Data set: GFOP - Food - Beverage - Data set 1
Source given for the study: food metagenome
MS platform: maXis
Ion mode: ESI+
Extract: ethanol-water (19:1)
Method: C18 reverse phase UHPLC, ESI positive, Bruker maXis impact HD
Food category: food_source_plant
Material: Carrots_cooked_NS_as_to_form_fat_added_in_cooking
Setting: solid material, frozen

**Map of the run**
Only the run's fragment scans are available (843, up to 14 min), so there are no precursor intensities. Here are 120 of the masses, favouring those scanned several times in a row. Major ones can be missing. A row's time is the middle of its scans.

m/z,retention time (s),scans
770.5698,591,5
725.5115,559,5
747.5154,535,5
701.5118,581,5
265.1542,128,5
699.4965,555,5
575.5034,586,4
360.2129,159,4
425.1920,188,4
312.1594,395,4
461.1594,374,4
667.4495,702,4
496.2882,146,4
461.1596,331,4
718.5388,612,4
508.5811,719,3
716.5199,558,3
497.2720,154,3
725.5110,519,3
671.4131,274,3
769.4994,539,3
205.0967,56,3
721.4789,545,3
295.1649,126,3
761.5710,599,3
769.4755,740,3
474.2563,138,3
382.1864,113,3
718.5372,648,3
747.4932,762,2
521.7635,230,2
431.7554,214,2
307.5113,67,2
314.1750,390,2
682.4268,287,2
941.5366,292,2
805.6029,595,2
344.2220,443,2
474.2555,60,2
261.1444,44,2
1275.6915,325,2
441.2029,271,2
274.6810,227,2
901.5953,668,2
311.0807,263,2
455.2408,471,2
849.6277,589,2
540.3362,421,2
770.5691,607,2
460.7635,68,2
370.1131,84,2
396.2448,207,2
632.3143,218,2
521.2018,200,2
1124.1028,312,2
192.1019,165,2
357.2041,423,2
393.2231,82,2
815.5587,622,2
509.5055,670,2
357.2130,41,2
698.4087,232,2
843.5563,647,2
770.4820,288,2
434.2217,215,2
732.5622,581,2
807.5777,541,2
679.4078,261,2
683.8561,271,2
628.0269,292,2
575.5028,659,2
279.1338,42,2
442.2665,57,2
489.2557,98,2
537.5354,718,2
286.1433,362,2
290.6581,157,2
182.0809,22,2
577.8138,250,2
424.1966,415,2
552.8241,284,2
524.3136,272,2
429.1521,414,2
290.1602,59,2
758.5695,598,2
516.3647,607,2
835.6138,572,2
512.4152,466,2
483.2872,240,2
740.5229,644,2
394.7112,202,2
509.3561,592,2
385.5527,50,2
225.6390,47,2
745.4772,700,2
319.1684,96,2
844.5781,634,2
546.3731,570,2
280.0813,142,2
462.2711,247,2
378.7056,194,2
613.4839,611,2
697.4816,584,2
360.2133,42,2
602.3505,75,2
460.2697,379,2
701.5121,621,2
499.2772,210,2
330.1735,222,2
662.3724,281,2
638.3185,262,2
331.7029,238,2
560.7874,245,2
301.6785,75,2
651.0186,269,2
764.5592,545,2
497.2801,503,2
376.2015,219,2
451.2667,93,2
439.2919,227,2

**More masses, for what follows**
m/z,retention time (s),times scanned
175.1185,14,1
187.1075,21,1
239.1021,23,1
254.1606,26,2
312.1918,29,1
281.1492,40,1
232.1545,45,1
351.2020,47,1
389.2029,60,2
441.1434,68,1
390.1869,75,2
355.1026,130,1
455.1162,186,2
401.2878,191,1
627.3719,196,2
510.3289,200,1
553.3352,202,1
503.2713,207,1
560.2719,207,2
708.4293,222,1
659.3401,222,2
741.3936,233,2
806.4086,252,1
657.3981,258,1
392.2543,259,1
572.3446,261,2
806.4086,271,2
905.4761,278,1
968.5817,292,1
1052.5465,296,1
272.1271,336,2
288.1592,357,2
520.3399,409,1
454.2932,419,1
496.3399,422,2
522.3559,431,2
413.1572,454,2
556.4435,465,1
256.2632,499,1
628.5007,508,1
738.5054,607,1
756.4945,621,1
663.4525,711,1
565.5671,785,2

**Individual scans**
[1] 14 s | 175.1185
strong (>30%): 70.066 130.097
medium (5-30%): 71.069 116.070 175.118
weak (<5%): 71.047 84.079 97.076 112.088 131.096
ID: Likely Arginine, NC(N)=NCCCC(N)C(=O)O (C6H14N4O2, [M+H]+).

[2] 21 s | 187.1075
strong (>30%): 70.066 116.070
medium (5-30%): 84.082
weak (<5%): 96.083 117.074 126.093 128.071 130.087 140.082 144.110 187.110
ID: [M+H]+ of C8H14N2O3; probably Alanyl-proline, CC(N)C(=O)N1CCCC1C(=O)O or a near isomer. (p = 0.72). Likely class: Carboxylic acids and derivatives.
Peak formulas, by exact mass: 187.110 C8H15N2O3+ precursor; 128.071 C6H10NO2+ loss of C2H5NO; 116.070 C5H10NO2+ loss of C3H5NO; 84.082 C5H10N+

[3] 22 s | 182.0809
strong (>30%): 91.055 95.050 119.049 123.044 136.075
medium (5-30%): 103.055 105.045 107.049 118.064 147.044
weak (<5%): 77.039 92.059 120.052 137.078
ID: Level 2: Tyrosine | C9H11NO3 | [M+H]+ | NC(Cc1ccc(O)cc1)C(=O)O.
Peak formulas, by exact mass: 147.044 C9H7O2+ loss of H2O + NH3; 136.075 C8H10NO+ tyrosine immonium; 123.044 C7H7O2+ loss of C2H5NO; 119.049 C8H7O+ loss of CH5NO2; 118.064 C8H8N+ loss of CH2O2 + H2O; 107.049 C7H7O+ hydroxybenzyl; 95.050 C6H7O+ from *c1ccc(O)cc1; 91.055 C7H7+ benzyl/tropylium; 77.039 C6H5+ phenyl

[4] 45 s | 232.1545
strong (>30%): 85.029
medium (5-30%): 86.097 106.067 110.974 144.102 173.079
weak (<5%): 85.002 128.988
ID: Fragments are those of a acylcarnitine. Mass fits CAR 4:0, C11H21NO4, as [M+H]+.
Peak formulas, by exact mass: 173.079 C8H13O4+ loss of C3H9N; 144.102 C7H14NO2+ loss of C4H8O2; 86.097 C5H12N+; 85.029 C4H5O2+

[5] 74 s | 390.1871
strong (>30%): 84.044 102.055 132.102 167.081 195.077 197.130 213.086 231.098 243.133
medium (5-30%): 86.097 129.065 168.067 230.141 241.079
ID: [M+H]+ of C16H27N3O8; a weak lead is Glu-Glu-Ile, CCC(C)C(NC(=O)C(CCC(=O)O)NC(=O)C(N)CCC(=O)O)C(=O)O or something close to it. (p = 0.52).
Peak formulas, by exact mass: 243.133 C11H19N2O4+; 231.098 C9H15N2O5+; 230.141 C14H18N2O+•; 213.086 C9H13N2O4+; 168.067 C11H8N2+•; 167.081 C8H11N2O2+; 132.102 C6H14NO2+; 102.055 C4H8NO2+; 86.097 C5H12N+; 84.044 C4H6NO+

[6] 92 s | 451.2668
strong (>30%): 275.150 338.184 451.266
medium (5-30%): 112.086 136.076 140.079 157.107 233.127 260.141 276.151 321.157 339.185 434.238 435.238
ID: [M+H]+ of C21H34N6O5; a weak lead is Arg-Tyr-Ile, CCC(C)C(NC(=O)C(Cc1ccc(O)cc1)NC(=O)C(N)CCCN=C(N)N)C(=O)O or something close to it. (p = 0.52). Likely class: Polypeptides.
Peak formulas, by exact mass: 451.266 C21H35N6O5+ precursor; 434.238 C21H32N5O5+ loss of NH3; 275.150 C14H19N4O2+; 260.141 C16H20O3+•; 233.127 C13H17N2O2+; 157.107 C6H13N4O+; 136.076 C8H10NO+; 112.086 C5H10N3+

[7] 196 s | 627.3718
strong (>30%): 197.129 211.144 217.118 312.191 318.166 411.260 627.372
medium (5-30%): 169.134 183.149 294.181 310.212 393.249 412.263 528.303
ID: [M+H]+ of C29H50N6O9; a weak lead is CCC(C)C(NC(=O)C1CCCN1C(=O)C(N)C(C)C)C(=O)NC(C(=O)N1CCCC1C(=O)NC(C(=O)O)C(C)O)C(C)O or something close to it. (p = 0.52).
Possible structures for C29H50N6O9 [M+H]+ (probability): CCC(C)C(NC(=O)C1CCCN1C(=O)C(N)C(C)C)C(=O)NC(C(=O)N1CCCC1C(=O)NC(C(=O)O)C(C)O)C(C)O: 0.38; CC(C)CC(NC(=O)C1CCCN1C(=O)C(N)C(C)C)C(=O)NC(C(=O)N1CCCC1C(=O)NC(C(=O)O)C(C)O)C(C)O (in silico): 0.04; something else: 0.58
Peak formulas, by exact mass: 627.372 C29H51N6O9+ precursor; 528.303 C24H42N5O8+ loss of C5H9NO; 318.166 C13H24N3O6+; 312.191 C15H26N3O4+; 310.212 C16H28N3O3+; 294.181 C15H24N3O3+; 211.144 C11H19N2O2+; 197.129 C10H17N2O2+; 183.149 C10H19N2O+; 169.134 C9H17N2O+

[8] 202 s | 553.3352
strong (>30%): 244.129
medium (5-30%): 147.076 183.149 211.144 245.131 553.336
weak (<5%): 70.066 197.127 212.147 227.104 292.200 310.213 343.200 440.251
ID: [M+H]+ of C26H44N6O7; a weak lead is CC(C)CC(N)C(=O)N1CCCC1C(=O)NC(C(=O)N1CCCC1C(=O)NC(CCC(N)=O)C(=O)O)C(C)C or something close to it. (p = 0.54).
Peak formulas, by exact mass: 553.336 C26H45N6O7+ precursor; 310.213 C16H28N3O3+; 244.129 C10H18N3O4+; 211.144 C11H19N2O2+; 183.149 C10H19N2O+; 147.076 C5H11N2O3+

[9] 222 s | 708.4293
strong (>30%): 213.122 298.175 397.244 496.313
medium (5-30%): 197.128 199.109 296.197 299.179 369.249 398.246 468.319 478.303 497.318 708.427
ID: [M+H]+ of C34H57N7O9; probably CC(C)C(NC(=O)C(NC(=O)C1CCCN1C(=O)C(N)C(C)O)C(C)C)C(=O)NC(C(=O)N1CCCC1C(=O)N1CCCC1C(=O)O)C(C)C or a near isomer. (p = 0.79). Likely class: Polypeptides.
Peak formulas, by exact mass: 708.427 C34H58N7O9+ precursor; 496.313 C24H42N5O6+; 478.303 C24H40N5O5+; 298.175 C14H24N3O4+; 296.197 C15H26N3O3+; 213.122 C10H17N2O3+; 199.109 C9H15N2O3+; 197.128 C10H17N2O2+

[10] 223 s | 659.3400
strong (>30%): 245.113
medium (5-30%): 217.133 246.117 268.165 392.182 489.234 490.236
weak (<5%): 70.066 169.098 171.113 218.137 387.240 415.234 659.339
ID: [M+H]+ of C32H46N6O9; probably CC(NC(=O)C(N)C(C)C)C(=O)N1CCCC1C(=O)NC(Cc1ccccc1)C(=O)N1CCCC1C(=O)NC(CCC(=O)O)C(=O)O or a near isomer. (p = 0.80).
Peak formulas, by exact mass: 659.339 C32H47N6O9+ precursor; 489.234 C24H33N4O7+; 392.182 C19H26N3O6+; 268.165 C13H22N3O3+; 217.133 C13H17N2O+

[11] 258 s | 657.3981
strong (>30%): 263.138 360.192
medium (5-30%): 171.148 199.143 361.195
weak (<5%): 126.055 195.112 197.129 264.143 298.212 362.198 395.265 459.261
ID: [M+H]+ of C34H52N6O7; probably CC(C)C(N)C(=O)NC(C(=O)NC(C(=O)N1CCCC1C(=O)N1CCCC1C(=O)NC(Cc1ccccc1)C(=O)O)C(C)C)C(C)C or a near isomer. (p = 0.72). Likely class: Polypeptides.
Peak formulas, by exact mass: 459.261 C24H35N4O5+; 360.192 C19H26N3O4+; 263.138 C14H19N2O3+; 199.143 C10H19N2O2+; 171.148 C9H19N2O+

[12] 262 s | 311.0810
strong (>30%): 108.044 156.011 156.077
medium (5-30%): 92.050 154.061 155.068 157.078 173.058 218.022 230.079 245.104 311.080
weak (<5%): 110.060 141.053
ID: Likely Sulfadimethoxine, COc1cc(NS(=O)(=O)c2ccc(N)cc2)nc(OC)n1 (C12H14N4O4S, [M+H]+). (p = 0.79). Likely class: Benzene and substituted derivatives.
Possible structures for C12H14N4O4S [M+H]+ (probability): Sulfadimethoxine, COc1cc(NS(=O)(=O)c2ccc(N)cc2)nc(OC)n1: 0.79; sulphamoprine, COc1cc(OC)nc(NS(=O)(=O)c2ccc(N)cc2)n1: 0.09; Sulfadoxine, COc1ncnc(NS(=O)(=O)c2ccc(N)cc2)c1OC: 0.05; something else: 0.07
Peak formulas, by exact mass: 311.080 C12H15N4O4S+ precursor; 245.104 C12H13N4O2+ loss of H2O2S; 218.022 C6H8N3O4S+ from *S(=O)(=O)Nc1cc(OC)nc(OC)n1; 156.077 C6H10N3O2+ from *Nc1cc(OC)nc(OC)n1; 156.011 C6H6NO2S+ from *S(=O)(=O)c1ccc(N)cc1; 154.061 C6H8N3O2+ from *Nc1cc(OC)nc(OC)n1; 108.044 C6H6NO+; 92.050 C6H6N+ from *c1ccc(N)cc1

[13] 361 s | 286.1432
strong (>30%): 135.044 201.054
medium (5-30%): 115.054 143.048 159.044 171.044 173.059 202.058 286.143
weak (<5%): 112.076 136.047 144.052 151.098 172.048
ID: [M+H]+, C17H19NO3, O1COc2cc(C=CC=CC(=O)N3CCCCC3)ccc21, Piperine [level 2].
Peak formulas, by exact mass: 286.143 C17H20NO3+ precursor; 201.054 C12H9O3+ from *C(=O)C=CC=Cc1ccc2c(c1)OCO2; 173.059 C11H9O2+ from *C=CC=Cc1ccc2c(c1)OCO2; 171.044 C11H7O2+; 159.044 C10H7O2+; 143.048 C10H7O+; 135.044 C8H7O2+; 115.054 C9H7+; 112.076 C6H10NO+ from *C(=O)N1CCCCC1

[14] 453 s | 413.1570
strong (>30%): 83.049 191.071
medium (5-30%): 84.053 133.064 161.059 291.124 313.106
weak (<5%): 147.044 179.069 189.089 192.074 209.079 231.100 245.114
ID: [M+Na]+ of C21H26O7; best candidate, uncertain: CC=C(C)C(=O)OC(C)C(OC(=O)C(C)=CC)c1cc(OC)c2c(c1)OCO2. (p = 0.51). Likely class: Benzodioxoles.
Possible structures for C21H26O7 [M+Na]+ (probability): CC=C(C)C(=O)OC(C)C(OC(=O)C(C)=CC)c1cc(OC)c2c(c1)OCO2: 0.51; something else: 0.49
Peak formulas, by exact mass: 313.106 C18H17O5+; 191.071 C11H11O3+; 161.059 C10H9O2+; 133.064 C9H9O+; 83.049 C5H7O+

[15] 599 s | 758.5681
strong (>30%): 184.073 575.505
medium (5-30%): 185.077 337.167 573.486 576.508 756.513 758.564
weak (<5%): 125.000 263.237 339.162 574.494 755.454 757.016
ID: Level 3: PC 34:2 | C42H80NO8P | [M+H]+.
Peak formulas, by exact mass: 758.564 C42H81NO8P+ precursor; 573.486 C37H65O4+; 184.073 C5H15NO4P+

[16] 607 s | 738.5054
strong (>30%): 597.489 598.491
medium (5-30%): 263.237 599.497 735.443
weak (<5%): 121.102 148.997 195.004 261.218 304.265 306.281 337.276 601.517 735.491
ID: Level 3: PE 36:5 | C41H72NO8P | [M+H]+.
Peak formulas, by exact mass: 597.489 C39H65O4+; 263.237 C18H31O+

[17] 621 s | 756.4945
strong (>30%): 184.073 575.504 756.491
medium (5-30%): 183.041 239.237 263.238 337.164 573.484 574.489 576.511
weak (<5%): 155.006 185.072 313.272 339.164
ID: A weak lead: PC 36:8, C44H72NO8P, [M+H-H2O]+. A better scan would help confirm this. (p = 0.62).
Peak formulas, by exact mass: 756.491 C44H71NO7P+ precursor; 576.511 C40H66NO+; 575.504 C37H67O4+; 573.484 C37H65O4+; 263.238 C18H31O+; 239.237 C16H31O+; 184.073 C5H15NO4P+; 183.041 C5H12O5P+

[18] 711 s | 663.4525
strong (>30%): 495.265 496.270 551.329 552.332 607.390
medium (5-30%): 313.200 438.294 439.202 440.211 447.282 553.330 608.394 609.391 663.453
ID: Putatively Tris(2,4-di-tert-butylphenyl)phosphate (C42H63O4P, [M+H]+): CC(C)(C)c1ccc(OP(=O)(Oc2ccc(C(C)(C)C)cc2C(C)(C)C)Oc2ccc(C(C)(C)C)cc2C(C)(C)C)c(C(C)(C)C)c1. Belongs to Organic acids and derivatives / Organic phosphoric acids and derivatives.
Peak formulas, by exact mass: 663.453 C42H64O4P+ precursor; 607.390 C38H56O4P+ loss of C4H8; 551.329 C34H48O4P+; 495.265 C30H40O4P+; 439.202 C26H32O4P+

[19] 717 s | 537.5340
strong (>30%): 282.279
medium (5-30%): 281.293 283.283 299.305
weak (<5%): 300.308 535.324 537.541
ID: [M+H]+ of C34H68N2O2; a weak lead is N-[2-(hexadecanoylamino)ethyl]hexadecanamide, CCCCCCCCCCCCCCCC(=O)NCCNC(=O)CCCCCCCCCCCCCCC or something close to it. (p = 0.68).
Peak formulas, by exact mass: 299.305 C18H39N2O+; 282.279 C18H36NO+; 281.293 C18H37N2+

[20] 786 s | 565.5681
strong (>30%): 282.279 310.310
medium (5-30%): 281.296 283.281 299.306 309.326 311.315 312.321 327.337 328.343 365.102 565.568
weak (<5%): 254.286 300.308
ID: [M+H]+ of C36H72N2O2; a weak lead is N-[2-(hexadecanoylamino)ethyl]octadecanamide, CCCCCCCCCCCCCCCCCC(=O)NCCNC(=O)CCCCCCCCCCCCCCC or something close to it. (p = 0.64). Likely class: Fatty Acyls.
Peak formulas, by exact mass: 565.568 C36H73N2O2+ precursor; 327.337 C20H43N2O+; 310.310 C20H40NO+; 309.326 C20H41N2+; 299.306 C18H39N2O+; 282.279 C18H36NO+; 281.296 C18H37N2+

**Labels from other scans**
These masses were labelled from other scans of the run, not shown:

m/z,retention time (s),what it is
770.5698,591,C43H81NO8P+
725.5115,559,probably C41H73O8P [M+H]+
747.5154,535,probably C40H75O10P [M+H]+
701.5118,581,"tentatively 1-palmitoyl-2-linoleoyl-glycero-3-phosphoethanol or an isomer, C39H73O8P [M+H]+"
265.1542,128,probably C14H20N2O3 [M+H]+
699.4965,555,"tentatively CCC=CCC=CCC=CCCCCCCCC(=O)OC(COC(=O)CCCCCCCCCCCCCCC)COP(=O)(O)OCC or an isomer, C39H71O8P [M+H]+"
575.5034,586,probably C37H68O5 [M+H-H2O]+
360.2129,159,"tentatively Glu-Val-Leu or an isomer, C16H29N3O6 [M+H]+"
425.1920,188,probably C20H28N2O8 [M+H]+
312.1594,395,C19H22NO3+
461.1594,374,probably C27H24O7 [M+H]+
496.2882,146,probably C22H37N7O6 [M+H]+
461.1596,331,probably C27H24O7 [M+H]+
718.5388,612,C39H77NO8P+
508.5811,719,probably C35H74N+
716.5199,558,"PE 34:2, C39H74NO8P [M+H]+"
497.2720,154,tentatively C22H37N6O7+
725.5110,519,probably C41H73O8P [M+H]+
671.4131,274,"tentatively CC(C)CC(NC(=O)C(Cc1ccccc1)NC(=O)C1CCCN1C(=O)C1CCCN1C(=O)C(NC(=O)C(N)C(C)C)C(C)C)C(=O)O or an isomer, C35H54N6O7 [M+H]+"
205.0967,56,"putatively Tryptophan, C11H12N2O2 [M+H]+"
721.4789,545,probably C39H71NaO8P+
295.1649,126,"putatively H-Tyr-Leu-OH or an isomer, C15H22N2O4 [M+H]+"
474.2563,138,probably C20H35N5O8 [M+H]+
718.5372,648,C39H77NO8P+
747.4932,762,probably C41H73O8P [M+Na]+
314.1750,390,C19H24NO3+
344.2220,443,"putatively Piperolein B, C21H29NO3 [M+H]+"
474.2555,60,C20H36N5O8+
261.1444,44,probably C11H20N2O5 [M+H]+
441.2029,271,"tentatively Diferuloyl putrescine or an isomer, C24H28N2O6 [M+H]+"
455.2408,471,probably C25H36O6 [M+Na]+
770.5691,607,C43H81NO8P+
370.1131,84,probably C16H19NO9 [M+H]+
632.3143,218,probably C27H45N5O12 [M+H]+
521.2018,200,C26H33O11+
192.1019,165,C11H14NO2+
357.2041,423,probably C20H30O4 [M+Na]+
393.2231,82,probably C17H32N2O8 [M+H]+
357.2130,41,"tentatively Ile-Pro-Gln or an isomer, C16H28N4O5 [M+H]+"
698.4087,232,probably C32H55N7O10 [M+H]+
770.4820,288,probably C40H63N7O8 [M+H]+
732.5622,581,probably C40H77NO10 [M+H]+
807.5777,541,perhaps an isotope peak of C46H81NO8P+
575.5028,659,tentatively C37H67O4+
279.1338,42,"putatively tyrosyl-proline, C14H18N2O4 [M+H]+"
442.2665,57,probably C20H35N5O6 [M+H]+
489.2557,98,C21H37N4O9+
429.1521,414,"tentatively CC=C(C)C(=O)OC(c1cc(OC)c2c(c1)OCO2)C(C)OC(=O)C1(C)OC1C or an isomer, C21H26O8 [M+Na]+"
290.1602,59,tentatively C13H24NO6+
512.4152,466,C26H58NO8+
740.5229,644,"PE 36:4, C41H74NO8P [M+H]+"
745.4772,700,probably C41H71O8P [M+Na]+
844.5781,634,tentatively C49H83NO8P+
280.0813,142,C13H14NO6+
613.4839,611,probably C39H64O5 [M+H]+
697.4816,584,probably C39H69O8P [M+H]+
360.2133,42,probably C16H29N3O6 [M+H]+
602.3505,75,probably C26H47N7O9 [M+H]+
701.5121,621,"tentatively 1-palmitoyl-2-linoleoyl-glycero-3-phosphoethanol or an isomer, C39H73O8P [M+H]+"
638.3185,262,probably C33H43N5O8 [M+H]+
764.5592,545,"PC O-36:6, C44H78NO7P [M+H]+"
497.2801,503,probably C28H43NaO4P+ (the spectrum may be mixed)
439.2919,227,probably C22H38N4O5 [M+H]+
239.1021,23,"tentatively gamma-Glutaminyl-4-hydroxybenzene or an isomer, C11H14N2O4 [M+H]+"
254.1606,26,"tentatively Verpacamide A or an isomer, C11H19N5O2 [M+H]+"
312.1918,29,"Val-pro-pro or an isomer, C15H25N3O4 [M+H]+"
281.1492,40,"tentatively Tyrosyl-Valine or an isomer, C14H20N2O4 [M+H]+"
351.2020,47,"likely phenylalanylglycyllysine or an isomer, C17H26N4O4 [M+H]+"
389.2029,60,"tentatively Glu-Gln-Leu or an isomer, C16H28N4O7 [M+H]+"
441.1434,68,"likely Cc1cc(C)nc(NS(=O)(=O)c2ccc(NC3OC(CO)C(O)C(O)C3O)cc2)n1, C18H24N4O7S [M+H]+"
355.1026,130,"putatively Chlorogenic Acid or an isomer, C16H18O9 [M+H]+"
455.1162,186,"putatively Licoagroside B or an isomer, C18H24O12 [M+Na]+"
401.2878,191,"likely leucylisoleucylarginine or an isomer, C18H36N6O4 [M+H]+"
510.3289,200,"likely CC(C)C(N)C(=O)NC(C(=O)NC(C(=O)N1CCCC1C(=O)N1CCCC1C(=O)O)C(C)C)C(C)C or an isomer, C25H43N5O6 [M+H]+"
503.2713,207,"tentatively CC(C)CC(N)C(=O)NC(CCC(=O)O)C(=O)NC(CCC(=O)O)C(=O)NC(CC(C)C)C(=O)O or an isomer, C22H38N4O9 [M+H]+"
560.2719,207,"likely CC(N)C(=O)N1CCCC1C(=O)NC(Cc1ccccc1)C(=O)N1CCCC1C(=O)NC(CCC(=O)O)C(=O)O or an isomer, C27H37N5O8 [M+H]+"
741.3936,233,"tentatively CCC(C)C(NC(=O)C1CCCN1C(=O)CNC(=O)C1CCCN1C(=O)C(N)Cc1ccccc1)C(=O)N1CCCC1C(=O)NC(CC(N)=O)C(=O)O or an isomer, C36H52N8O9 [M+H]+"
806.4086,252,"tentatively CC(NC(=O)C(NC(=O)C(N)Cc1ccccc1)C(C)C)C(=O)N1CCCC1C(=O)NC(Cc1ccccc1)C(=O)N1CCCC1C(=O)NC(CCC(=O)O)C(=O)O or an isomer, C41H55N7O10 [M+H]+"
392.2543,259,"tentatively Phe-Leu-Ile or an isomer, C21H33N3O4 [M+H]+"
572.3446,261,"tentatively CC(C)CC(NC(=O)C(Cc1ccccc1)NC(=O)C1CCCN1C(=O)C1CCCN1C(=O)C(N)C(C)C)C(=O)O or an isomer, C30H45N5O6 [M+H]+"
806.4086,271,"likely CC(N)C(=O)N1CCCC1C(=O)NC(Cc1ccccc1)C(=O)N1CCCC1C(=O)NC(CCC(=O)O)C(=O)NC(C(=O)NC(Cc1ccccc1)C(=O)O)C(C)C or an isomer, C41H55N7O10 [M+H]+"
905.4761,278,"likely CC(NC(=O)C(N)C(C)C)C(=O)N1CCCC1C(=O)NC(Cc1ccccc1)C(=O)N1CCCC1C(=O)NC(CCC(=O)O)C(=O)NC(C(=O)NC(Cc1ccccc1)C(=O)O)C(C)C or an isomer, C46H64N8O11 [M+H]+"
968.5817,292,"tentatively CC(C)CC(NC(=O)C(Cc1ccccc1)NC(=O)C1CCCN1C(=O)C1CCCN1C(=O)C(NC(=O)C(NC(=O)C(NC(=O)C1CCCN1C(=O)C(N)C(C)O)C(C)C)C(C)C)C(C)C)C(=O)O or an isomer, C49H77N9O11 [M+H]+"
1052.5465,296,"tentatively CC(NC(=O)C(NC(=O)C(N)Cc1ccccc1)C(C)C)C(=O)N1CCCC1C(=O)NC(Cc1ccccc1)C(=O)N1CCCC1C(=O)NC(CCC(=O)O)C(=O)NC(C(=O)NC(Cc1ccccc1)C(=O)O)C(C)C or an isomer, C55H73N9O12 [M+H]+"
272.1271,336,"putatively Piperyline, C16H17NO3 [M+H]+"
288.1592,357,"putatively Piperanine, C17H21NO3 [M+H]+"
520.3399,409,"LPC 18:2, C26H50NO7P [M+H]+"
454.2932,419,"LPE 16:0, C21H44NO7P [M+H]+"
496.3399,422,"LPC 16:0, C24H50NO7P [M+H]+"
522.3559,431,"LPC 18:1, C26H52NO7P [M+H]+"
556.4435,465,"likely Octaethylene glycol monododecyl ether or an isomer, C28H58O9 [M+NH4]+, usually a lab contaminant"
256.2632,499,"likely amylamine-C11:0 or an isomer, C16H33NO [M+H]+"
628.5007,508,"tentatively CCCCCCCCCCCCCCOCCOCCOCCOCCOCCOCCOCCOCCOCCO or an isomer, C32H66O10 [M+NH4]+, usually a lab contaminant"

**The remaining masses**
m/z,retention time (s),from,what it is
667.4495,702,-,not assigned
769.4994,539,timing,probably [M+Na]+ of the molecule that gives 747.5154 (C40H75O10P)
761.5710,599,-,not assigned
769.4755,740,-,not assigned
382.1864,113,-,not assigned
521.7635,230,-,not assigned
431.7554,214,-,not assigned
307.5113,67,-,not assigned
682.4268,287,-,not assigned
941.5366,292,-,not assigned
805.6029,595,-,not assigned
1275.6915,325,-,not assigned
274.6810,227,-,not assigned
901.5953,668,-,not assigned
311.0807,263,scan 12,"likely Sulfadimethoxine, C12H14N4O4S [M+H]+, often an added standard"
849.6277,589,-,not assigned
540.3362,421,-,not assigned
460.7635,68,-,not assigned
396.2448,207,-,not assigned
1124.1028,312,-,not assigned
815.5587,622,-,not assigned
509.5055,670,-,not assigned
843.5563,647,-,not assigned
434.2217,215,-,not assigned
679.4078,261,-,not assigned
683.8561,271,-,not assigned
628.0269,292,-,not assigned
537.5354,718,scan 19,"tentatively N-[2-(hexadecanoylamino)ethyl]hexadecanamide or an isomer, C34H68N2O2 [M+H]+, usually a lab contaminant"
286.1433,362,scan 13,"putatively Piperine, C17H19NO3 [M+H]+"
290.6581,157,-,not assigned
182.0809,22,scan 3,"putatively Tyrosine, C9H11NO3 [M+H]+"
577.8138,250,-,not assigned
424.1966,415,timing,probably [M+NH4]+ of the molecule that gives 429.1521 (C21H26O8)
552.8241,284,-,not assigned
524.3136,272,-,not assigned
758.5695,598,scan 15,"PC 34:2, C42H80NO8P [M+H]+"
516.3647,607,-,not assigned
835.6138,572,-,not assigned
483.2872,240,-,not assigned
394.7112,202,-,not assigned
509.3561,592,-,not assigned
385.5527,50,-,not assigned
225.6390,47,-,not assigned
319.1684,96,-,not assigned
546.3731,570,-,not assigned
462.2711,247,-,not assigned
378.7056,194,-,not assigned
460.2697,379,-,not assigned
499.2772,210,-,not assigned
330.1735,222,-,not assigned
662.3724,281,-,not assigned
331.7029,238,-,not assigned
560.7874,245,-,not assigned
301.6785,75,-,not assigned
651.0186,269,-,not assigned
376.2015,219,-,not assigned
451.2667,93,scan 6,"tentatively Arg-Tyr-Ile or an isomer, C21H34N6O5 [M+H]+"
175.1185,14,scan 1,"likely Arginine, C6H14N4O2 [M+H]+"
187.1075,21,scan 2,"likely Alanyl-proline or an isomer, C8H14N2O3 [M+H]+"
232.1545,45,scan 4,"CAR 4:0, C11H21NO4 [M+H]+"
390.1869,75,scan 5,"tentatively Glu-Glu-Ile or an isomer, C16H27N3O8 [M+H]+"
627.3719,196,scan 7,"tentatively CCC(C)C(NC(=O)C1CCCN1C(=O)C(N)C(C)C)C(=O)NC(C(=O)N1CCCC1C(=O)NC(C(=O)O)C(C)O)C(C)O or an isomer, C29H50N6O9 [M+H]+"
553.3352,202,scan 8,"tentatively CC(C)CC(N)C(=O)N1CCCC1C(=O)NC(C(=O)N1CCCC1C(=O)NC(CCC(N)=O)C(=O)O)C(C)C or an isomer, C26H44N6O7 [M+H]+"
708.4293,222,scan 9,"likely CC(C)C(NC(=O)C(NC(=O)C1CCCN1C(=O)C(N)C(C)O)C(C)C)C(=O)NC(C(=O)N1CCCC1C(=O)N1CCCC1C(=O)O)C(C)C or an isomer, C34H57N7O9 [M+H]+"
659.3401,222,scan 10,"likely CC(NC(=O)C(N)C(C)C)C(=O)N1CCCC1C(=O)NC(Cc1ccccc1)C(=O)N1CCCC1C(=O)NC(CCC(=O)O)C(=O)O or an isomer, C32H46N6O9 [M+H]+"
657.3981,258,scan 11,"likely CC(C)C(N)C(=O)NC(C(=O)NC(C(=O)N1CCCC1C(=O)N1CCCC1C(=O)NC(Cc1ccccc1)C(=O)O)C(C)C)C(C)C or an isomer, C34H52N6O7 [M+H]+"
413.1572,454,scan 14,"tentatively CC=C(C)C(=O)OC(C)C(OC(=O)C(C)=CC)c1cc(OC)c2c(c1)OCO2, C21H26O7 [M+Na]+"
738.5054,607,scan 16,"PE 36:5, C41H72NO8P [M+H]+"
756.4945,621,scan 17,"tentatively PC 36:8, C44H72NO8P [M+H-H2O]+"
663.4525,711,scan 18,"putatively Tris(2,4-di-tert-butylphenyl)phosphate, C42H63O4P [M+H]+, usually a lab contaminant"
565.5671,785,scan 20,"tentatively N-[2-(hexadecanoylamino)ethyl]octadecanamide or an isomer, C36H72N2O2 [M+H]+, usually a lab contaminant"

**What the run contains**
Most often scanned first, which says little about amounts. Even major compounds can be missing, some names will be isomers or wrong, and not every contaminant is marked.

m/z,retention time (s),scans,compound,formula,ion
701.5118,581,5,tentatively 1-palmitoyl-2-linoleoyl-glycero-3-phosphoethanol or an isomer,C39H73O8P,[M+H]+
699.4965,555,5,tentatively CCC=CCC=CCC=CCCCCCCCC(=O)OC(COC(=O)CCCCCCCCCCCCCCC)COP(=O)(O)OCC or an isomer,C39H71O8P,[M+H]+
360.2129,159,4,tentatively Glu-Val-Leu or an isomer,C16H29N3O6,[M+H]+
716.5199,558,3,PE 34:2,C39H74NO8P,[M+H]+
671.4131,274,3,tentatively CC(C)CC(NC(=O)C(Cc1ccccc1)NC(=O)C1CCCN1C(=O)C1CCCN1C(=O)C(NC(=O)C(N)C(C)C)C(C)C)C(=O)O or an isomer,C35H54N6O7,[M+H]+
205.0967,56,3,putatively Tryptophan,C11H12N2O2,[M+H]+
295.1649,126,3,putatively H-Tyr-Leu-OH or an isomer,C15H22N2O4,[M+H]+
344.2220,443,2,putatively Piperolein B,C21H29NO3,[M+H]+
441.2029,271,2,tentatively Diferuloyl putrescine or an isomer,C24H28N2O6,[M+H]+
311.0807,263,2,"likely Sulfadimethoxine, often an added standard",C12H14N4O4S,[M+H]+
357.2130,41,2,tentatively Ile-Pro-Gln or an isomer,C16H28N4O5,[M+H]+
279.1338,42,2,putatively tyrosyl-proline,C14H18N2O4,[M+H]+
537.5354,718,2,"tentatively N-[2-(hexadecanoylamino)ethyl]hexadecanamide or an isomer, usually a lab contaminant",C34H68N2O2,[M+H]+
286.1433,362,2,putatively Piperine,C17H19NO3,[M+H]+
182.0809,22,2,putatively Tyrosine,C9H11NO3,[M+H]+
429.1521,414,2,tentatively CC=C(C)C(=O)OC(c1cc(OC)c2c(c1)OCO2)C(C)OC(=O)C1(C)OC1C or an isomer,C21H26O8,[M+Na]+
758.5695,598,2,PC 34:2,C42H80NO8P,[M+H]+
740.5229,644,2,PE 36:4,C41H74NO8P,[M+H]+
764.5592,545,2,PC O-36:6,C44H78NO7P,[M+H]+
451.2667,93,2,tentatively Arg-Tyr-Ile or an isomer,C21H34N6O5,[M+H]+
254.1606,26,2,tentatively Verpacamide A or an isomer,C11H19N5O2,[M+H]+
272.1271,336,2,putatively Piperyline,C16H17NO3,[M+H]+
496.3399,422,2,LPC 16:0,C24H50NO7P,[M+H]+
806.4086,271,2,likely CC(N)C(=O)N1CCCC1C(=O)NC(Cc1ccccc1)C(=O)N1CCCC1C(=O)NC(CCC(=O)O)C(=O)NC(C(=O)NC(Cc1ccccc1)C(=O)O)C(C)C or an isomer,C41H55N7O10,[M+H]+
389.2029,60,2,tentatively Glu-Gln-Leu or an isomer,C16H28N4O7,[M+H]+
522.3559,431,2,LPC 18:1,C26H52NO7P,[M+H]+
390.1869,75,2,tentatively Glu-Glu-Ile or an isomer,C16H27N3O8,[M+H]+
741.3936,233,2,tentatively CCC(C)C(NC(=O)C1CCCN1C(=O)CNC(=O)C1CCCN1C(=O)C(N)Cc1ccccc1)C(=O)N1CCCC1C(=O)NC(CC(N)=O)C(=O)O or an isomer,C36H52N8O9,[M+H]+
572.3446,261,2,tentatively CC(C)CC(NC(=O)C(Cc1ccccc1)NC(=O)C1CCCN1C(=O)C1CCCN1C(=O)C(N)C(C)C)C(=O)O or an isomer,C30H45N5O6,[M+H]+
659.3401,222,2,likely CC(NC(=O)C(N)C(C)C)C(=O)N1CCCC1C(=O)NC(Cc1ccccc1)C(=O)N1CCCC1C(=O)NC(CCC(=O)O)C(=O)O or an isomer,C32H46N6O9,[M+H]+
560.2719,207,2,likely CC(N)C(=O)N1CCCC1C(=O)NC(Cc1ccccc1)C(=O)N1CCCC1C(=O)NC(CCC(=O)O)C(=O)O or an isomer,C27H37N5O8,[M+H]+
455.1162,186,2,putatively Licoagroside B or an isomer,C18H24O12,[M+Na]+
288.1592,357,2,putatively Piperanine,C17H21NO3,[M+H]+
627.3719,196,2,tentatively CCC(C)C(NC(=O)C1CCCN1C(=O)C(N)C(C)C)C(=O)NC(C(=O)N1CCCC1C(=O)NC(C(=O)O)C(C)O)C(C)O or an isomer,C29H50N6O9,[M+H]+
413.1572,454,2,tentatively CC=C(C)C(=O)OC(C)C(OC(=O)C(C)=CC)c1cc(OC)c2c(c1)OCO2,C21H26O7,[M+Na]+
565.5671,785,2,"tentatively N-[2-(hexadecanoylamino)ethyl]octadecanamide or an isomer, usually a lab contaminant",C36H72N2O2,[M+H]+
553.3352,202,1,tentatively CC(C)CC(N)C(=O)N1CCCC1C(=O)NC(C(=O)N1CCCC1C(=O)NC(CCC(N)=O)C(=O)O)C(C)C or an isomer,C26H44N6O7,[M+H]+
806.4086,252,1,tentatively CC(NC(=O)C(NC(=O)C(N)Cc1ccccc1)C(C)C)C(=O)N1CCCC1C(=O)NC(Cc1ccccc1)C(=O)N1CCCC1C(=O)NC(CCC(=O)O)C(=O)O or an isomer,C41H55N7O10,[M+H]+
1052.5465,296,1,tentatively CC(NC(=O)C(NC(=O)C(N)Cc1ccccc1)C(C)C)C(=O)N1CCCC1C(=O)NC(Cc1ccccc1)C(=O)N1CCCC1C(=O)NC(CCC(=O)O)C(=O)NC(C(=O)NC(Cc1ccccc1)C(=O)O)C(C)C or an isomer,C55H73N9O12,[M+H]+
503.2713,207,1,tentatively CC(C)CC(N)C(=O)NC(CCC(=O)O)C(=O)NC(CCC(=O)O)C(=O)NC(CC(C)C)C(=O)O or an isomer,C22H38N4O9,[M+H]+
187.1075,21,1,likely Alanyl-proline or an isomer,C8H14N2O3,[M+H]+
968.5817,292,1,tentatively CC(C)CC(NC(=O)C(Cc1ccccc1)NC(=O)C1CCCN1C(=O)C1CCCN1C(=O)C(NC(=O)C(NC(=O)C(NC(=O)C1CCCN1C(=O)C(N)C(C)O)C(C)C)C(C)C)C(C)C)C(=O)O or an isomer,C49H77N9O11,[M+H]+
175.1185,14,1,likely Arginine,C6H14N4O2,[M+H]+
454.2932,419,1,LPE 16:0,C21H44NO7P,[M+H]+
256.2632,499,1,likely amylamine-C11:0 or an isomer,C16H33NO,[M+H]+
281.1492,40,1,tentatively Tyrosyl-Valine or an isomer,C14H20N2O4,[M+H]+
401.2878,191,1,likely leucylisoleucylarginine or an isomer,C18H36N6O4,[M+H]+
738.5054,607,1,PE 36:5,C41H72NO8P,[M+H]+
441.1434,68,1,likely Cc1cc(C)nc(NS(=O)(=O)c2ccc(NC3OC(CO)C(O)C(O)C3O)cc2)n1,C18H24N4O7S,[M+H]+
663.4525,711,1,"putatively Tris(2,4-di-tert-butylphenyl)phosphate, usually a lab contaminant",C42H63O4P,[M+H]+
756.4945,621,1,tentatively PC 36:8,C44H72NO8P,[M+H-H2O]+
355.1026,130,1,putatively Chlorogenic Acid or an isomer,C16H18O9,[M+H]+
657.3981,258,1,likely CC(C)C(N)C(=O)NC(C(=O)NC(C(=O)N1CCCC1C(=O)N1CCCC1C(=O)NC(Cc1ccccc1)C(=O)O)C(C)C)C(C)C or an isomer,C34H52N6O7,[M+H]+
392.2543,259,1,tentatively Phe-Leu-Ile or an isomer,C21H33N3O4,[M+H]+
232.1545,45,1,CAR 4:0,C11H21NO4,[M+H]+
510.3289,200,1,likely CC(C)C(N)C(=O)NC(C(=O)NC(C(=O)N1CCCC1C(=O)N1CCCC1C(=O)O)C(C)C)C(C)C or an isomer,C25H43N5O6,[M+H]+
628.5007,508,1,"tentatively CCCCCCCCCCCCCCOCCOCCOCCOCCOCCOCCOCCOCCOCCO or an isomer, usually a lab contaminant",C32H66O10,[M+NH4]+
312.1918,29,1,Val-pro-pro or an isomer,C15H25N3O4,[M+H]+
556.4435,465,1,"likely Octaethylene glycol monododecyl ether or an isomer, usually a lab contaminant",C28H58O9,[M+NH4]+
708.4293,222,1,likely CC(C)C(NC(=O)C(NC(=O)C1CCCN1C(=O)C(N)C(C)O)C(C)C)C(=O)NC(C(=O)N1CCCC1C(=O)N1CCCC1C(=O)O)C(C)C or an isomer,C34H57N7O9,[M+H]+
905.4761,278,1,likely CC(NC(=O)C(N)C(C)C)C(=O)N1CCCC1C(=O)NC(Cc1ccccc1)C(=O)N1CCCC1C(=O)NC(CCC(=O)O)C(=O)NC(C(=O)NC(Cc1ccccc1)C(=O)O)C(C)C or an isomer,C46H64N8O11,[M+H]+
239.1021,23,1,tentatively gamma-Glutaminyl-4-hydroxybenzene or an isomer,C11H14N2O4,[M+H]+
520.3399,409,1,LPC 18:2,C26H50NO7P,[M+H]+
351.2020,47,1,likely phenylalanylglycyllysine or an isomer,C17H26N4O4,[M+H]+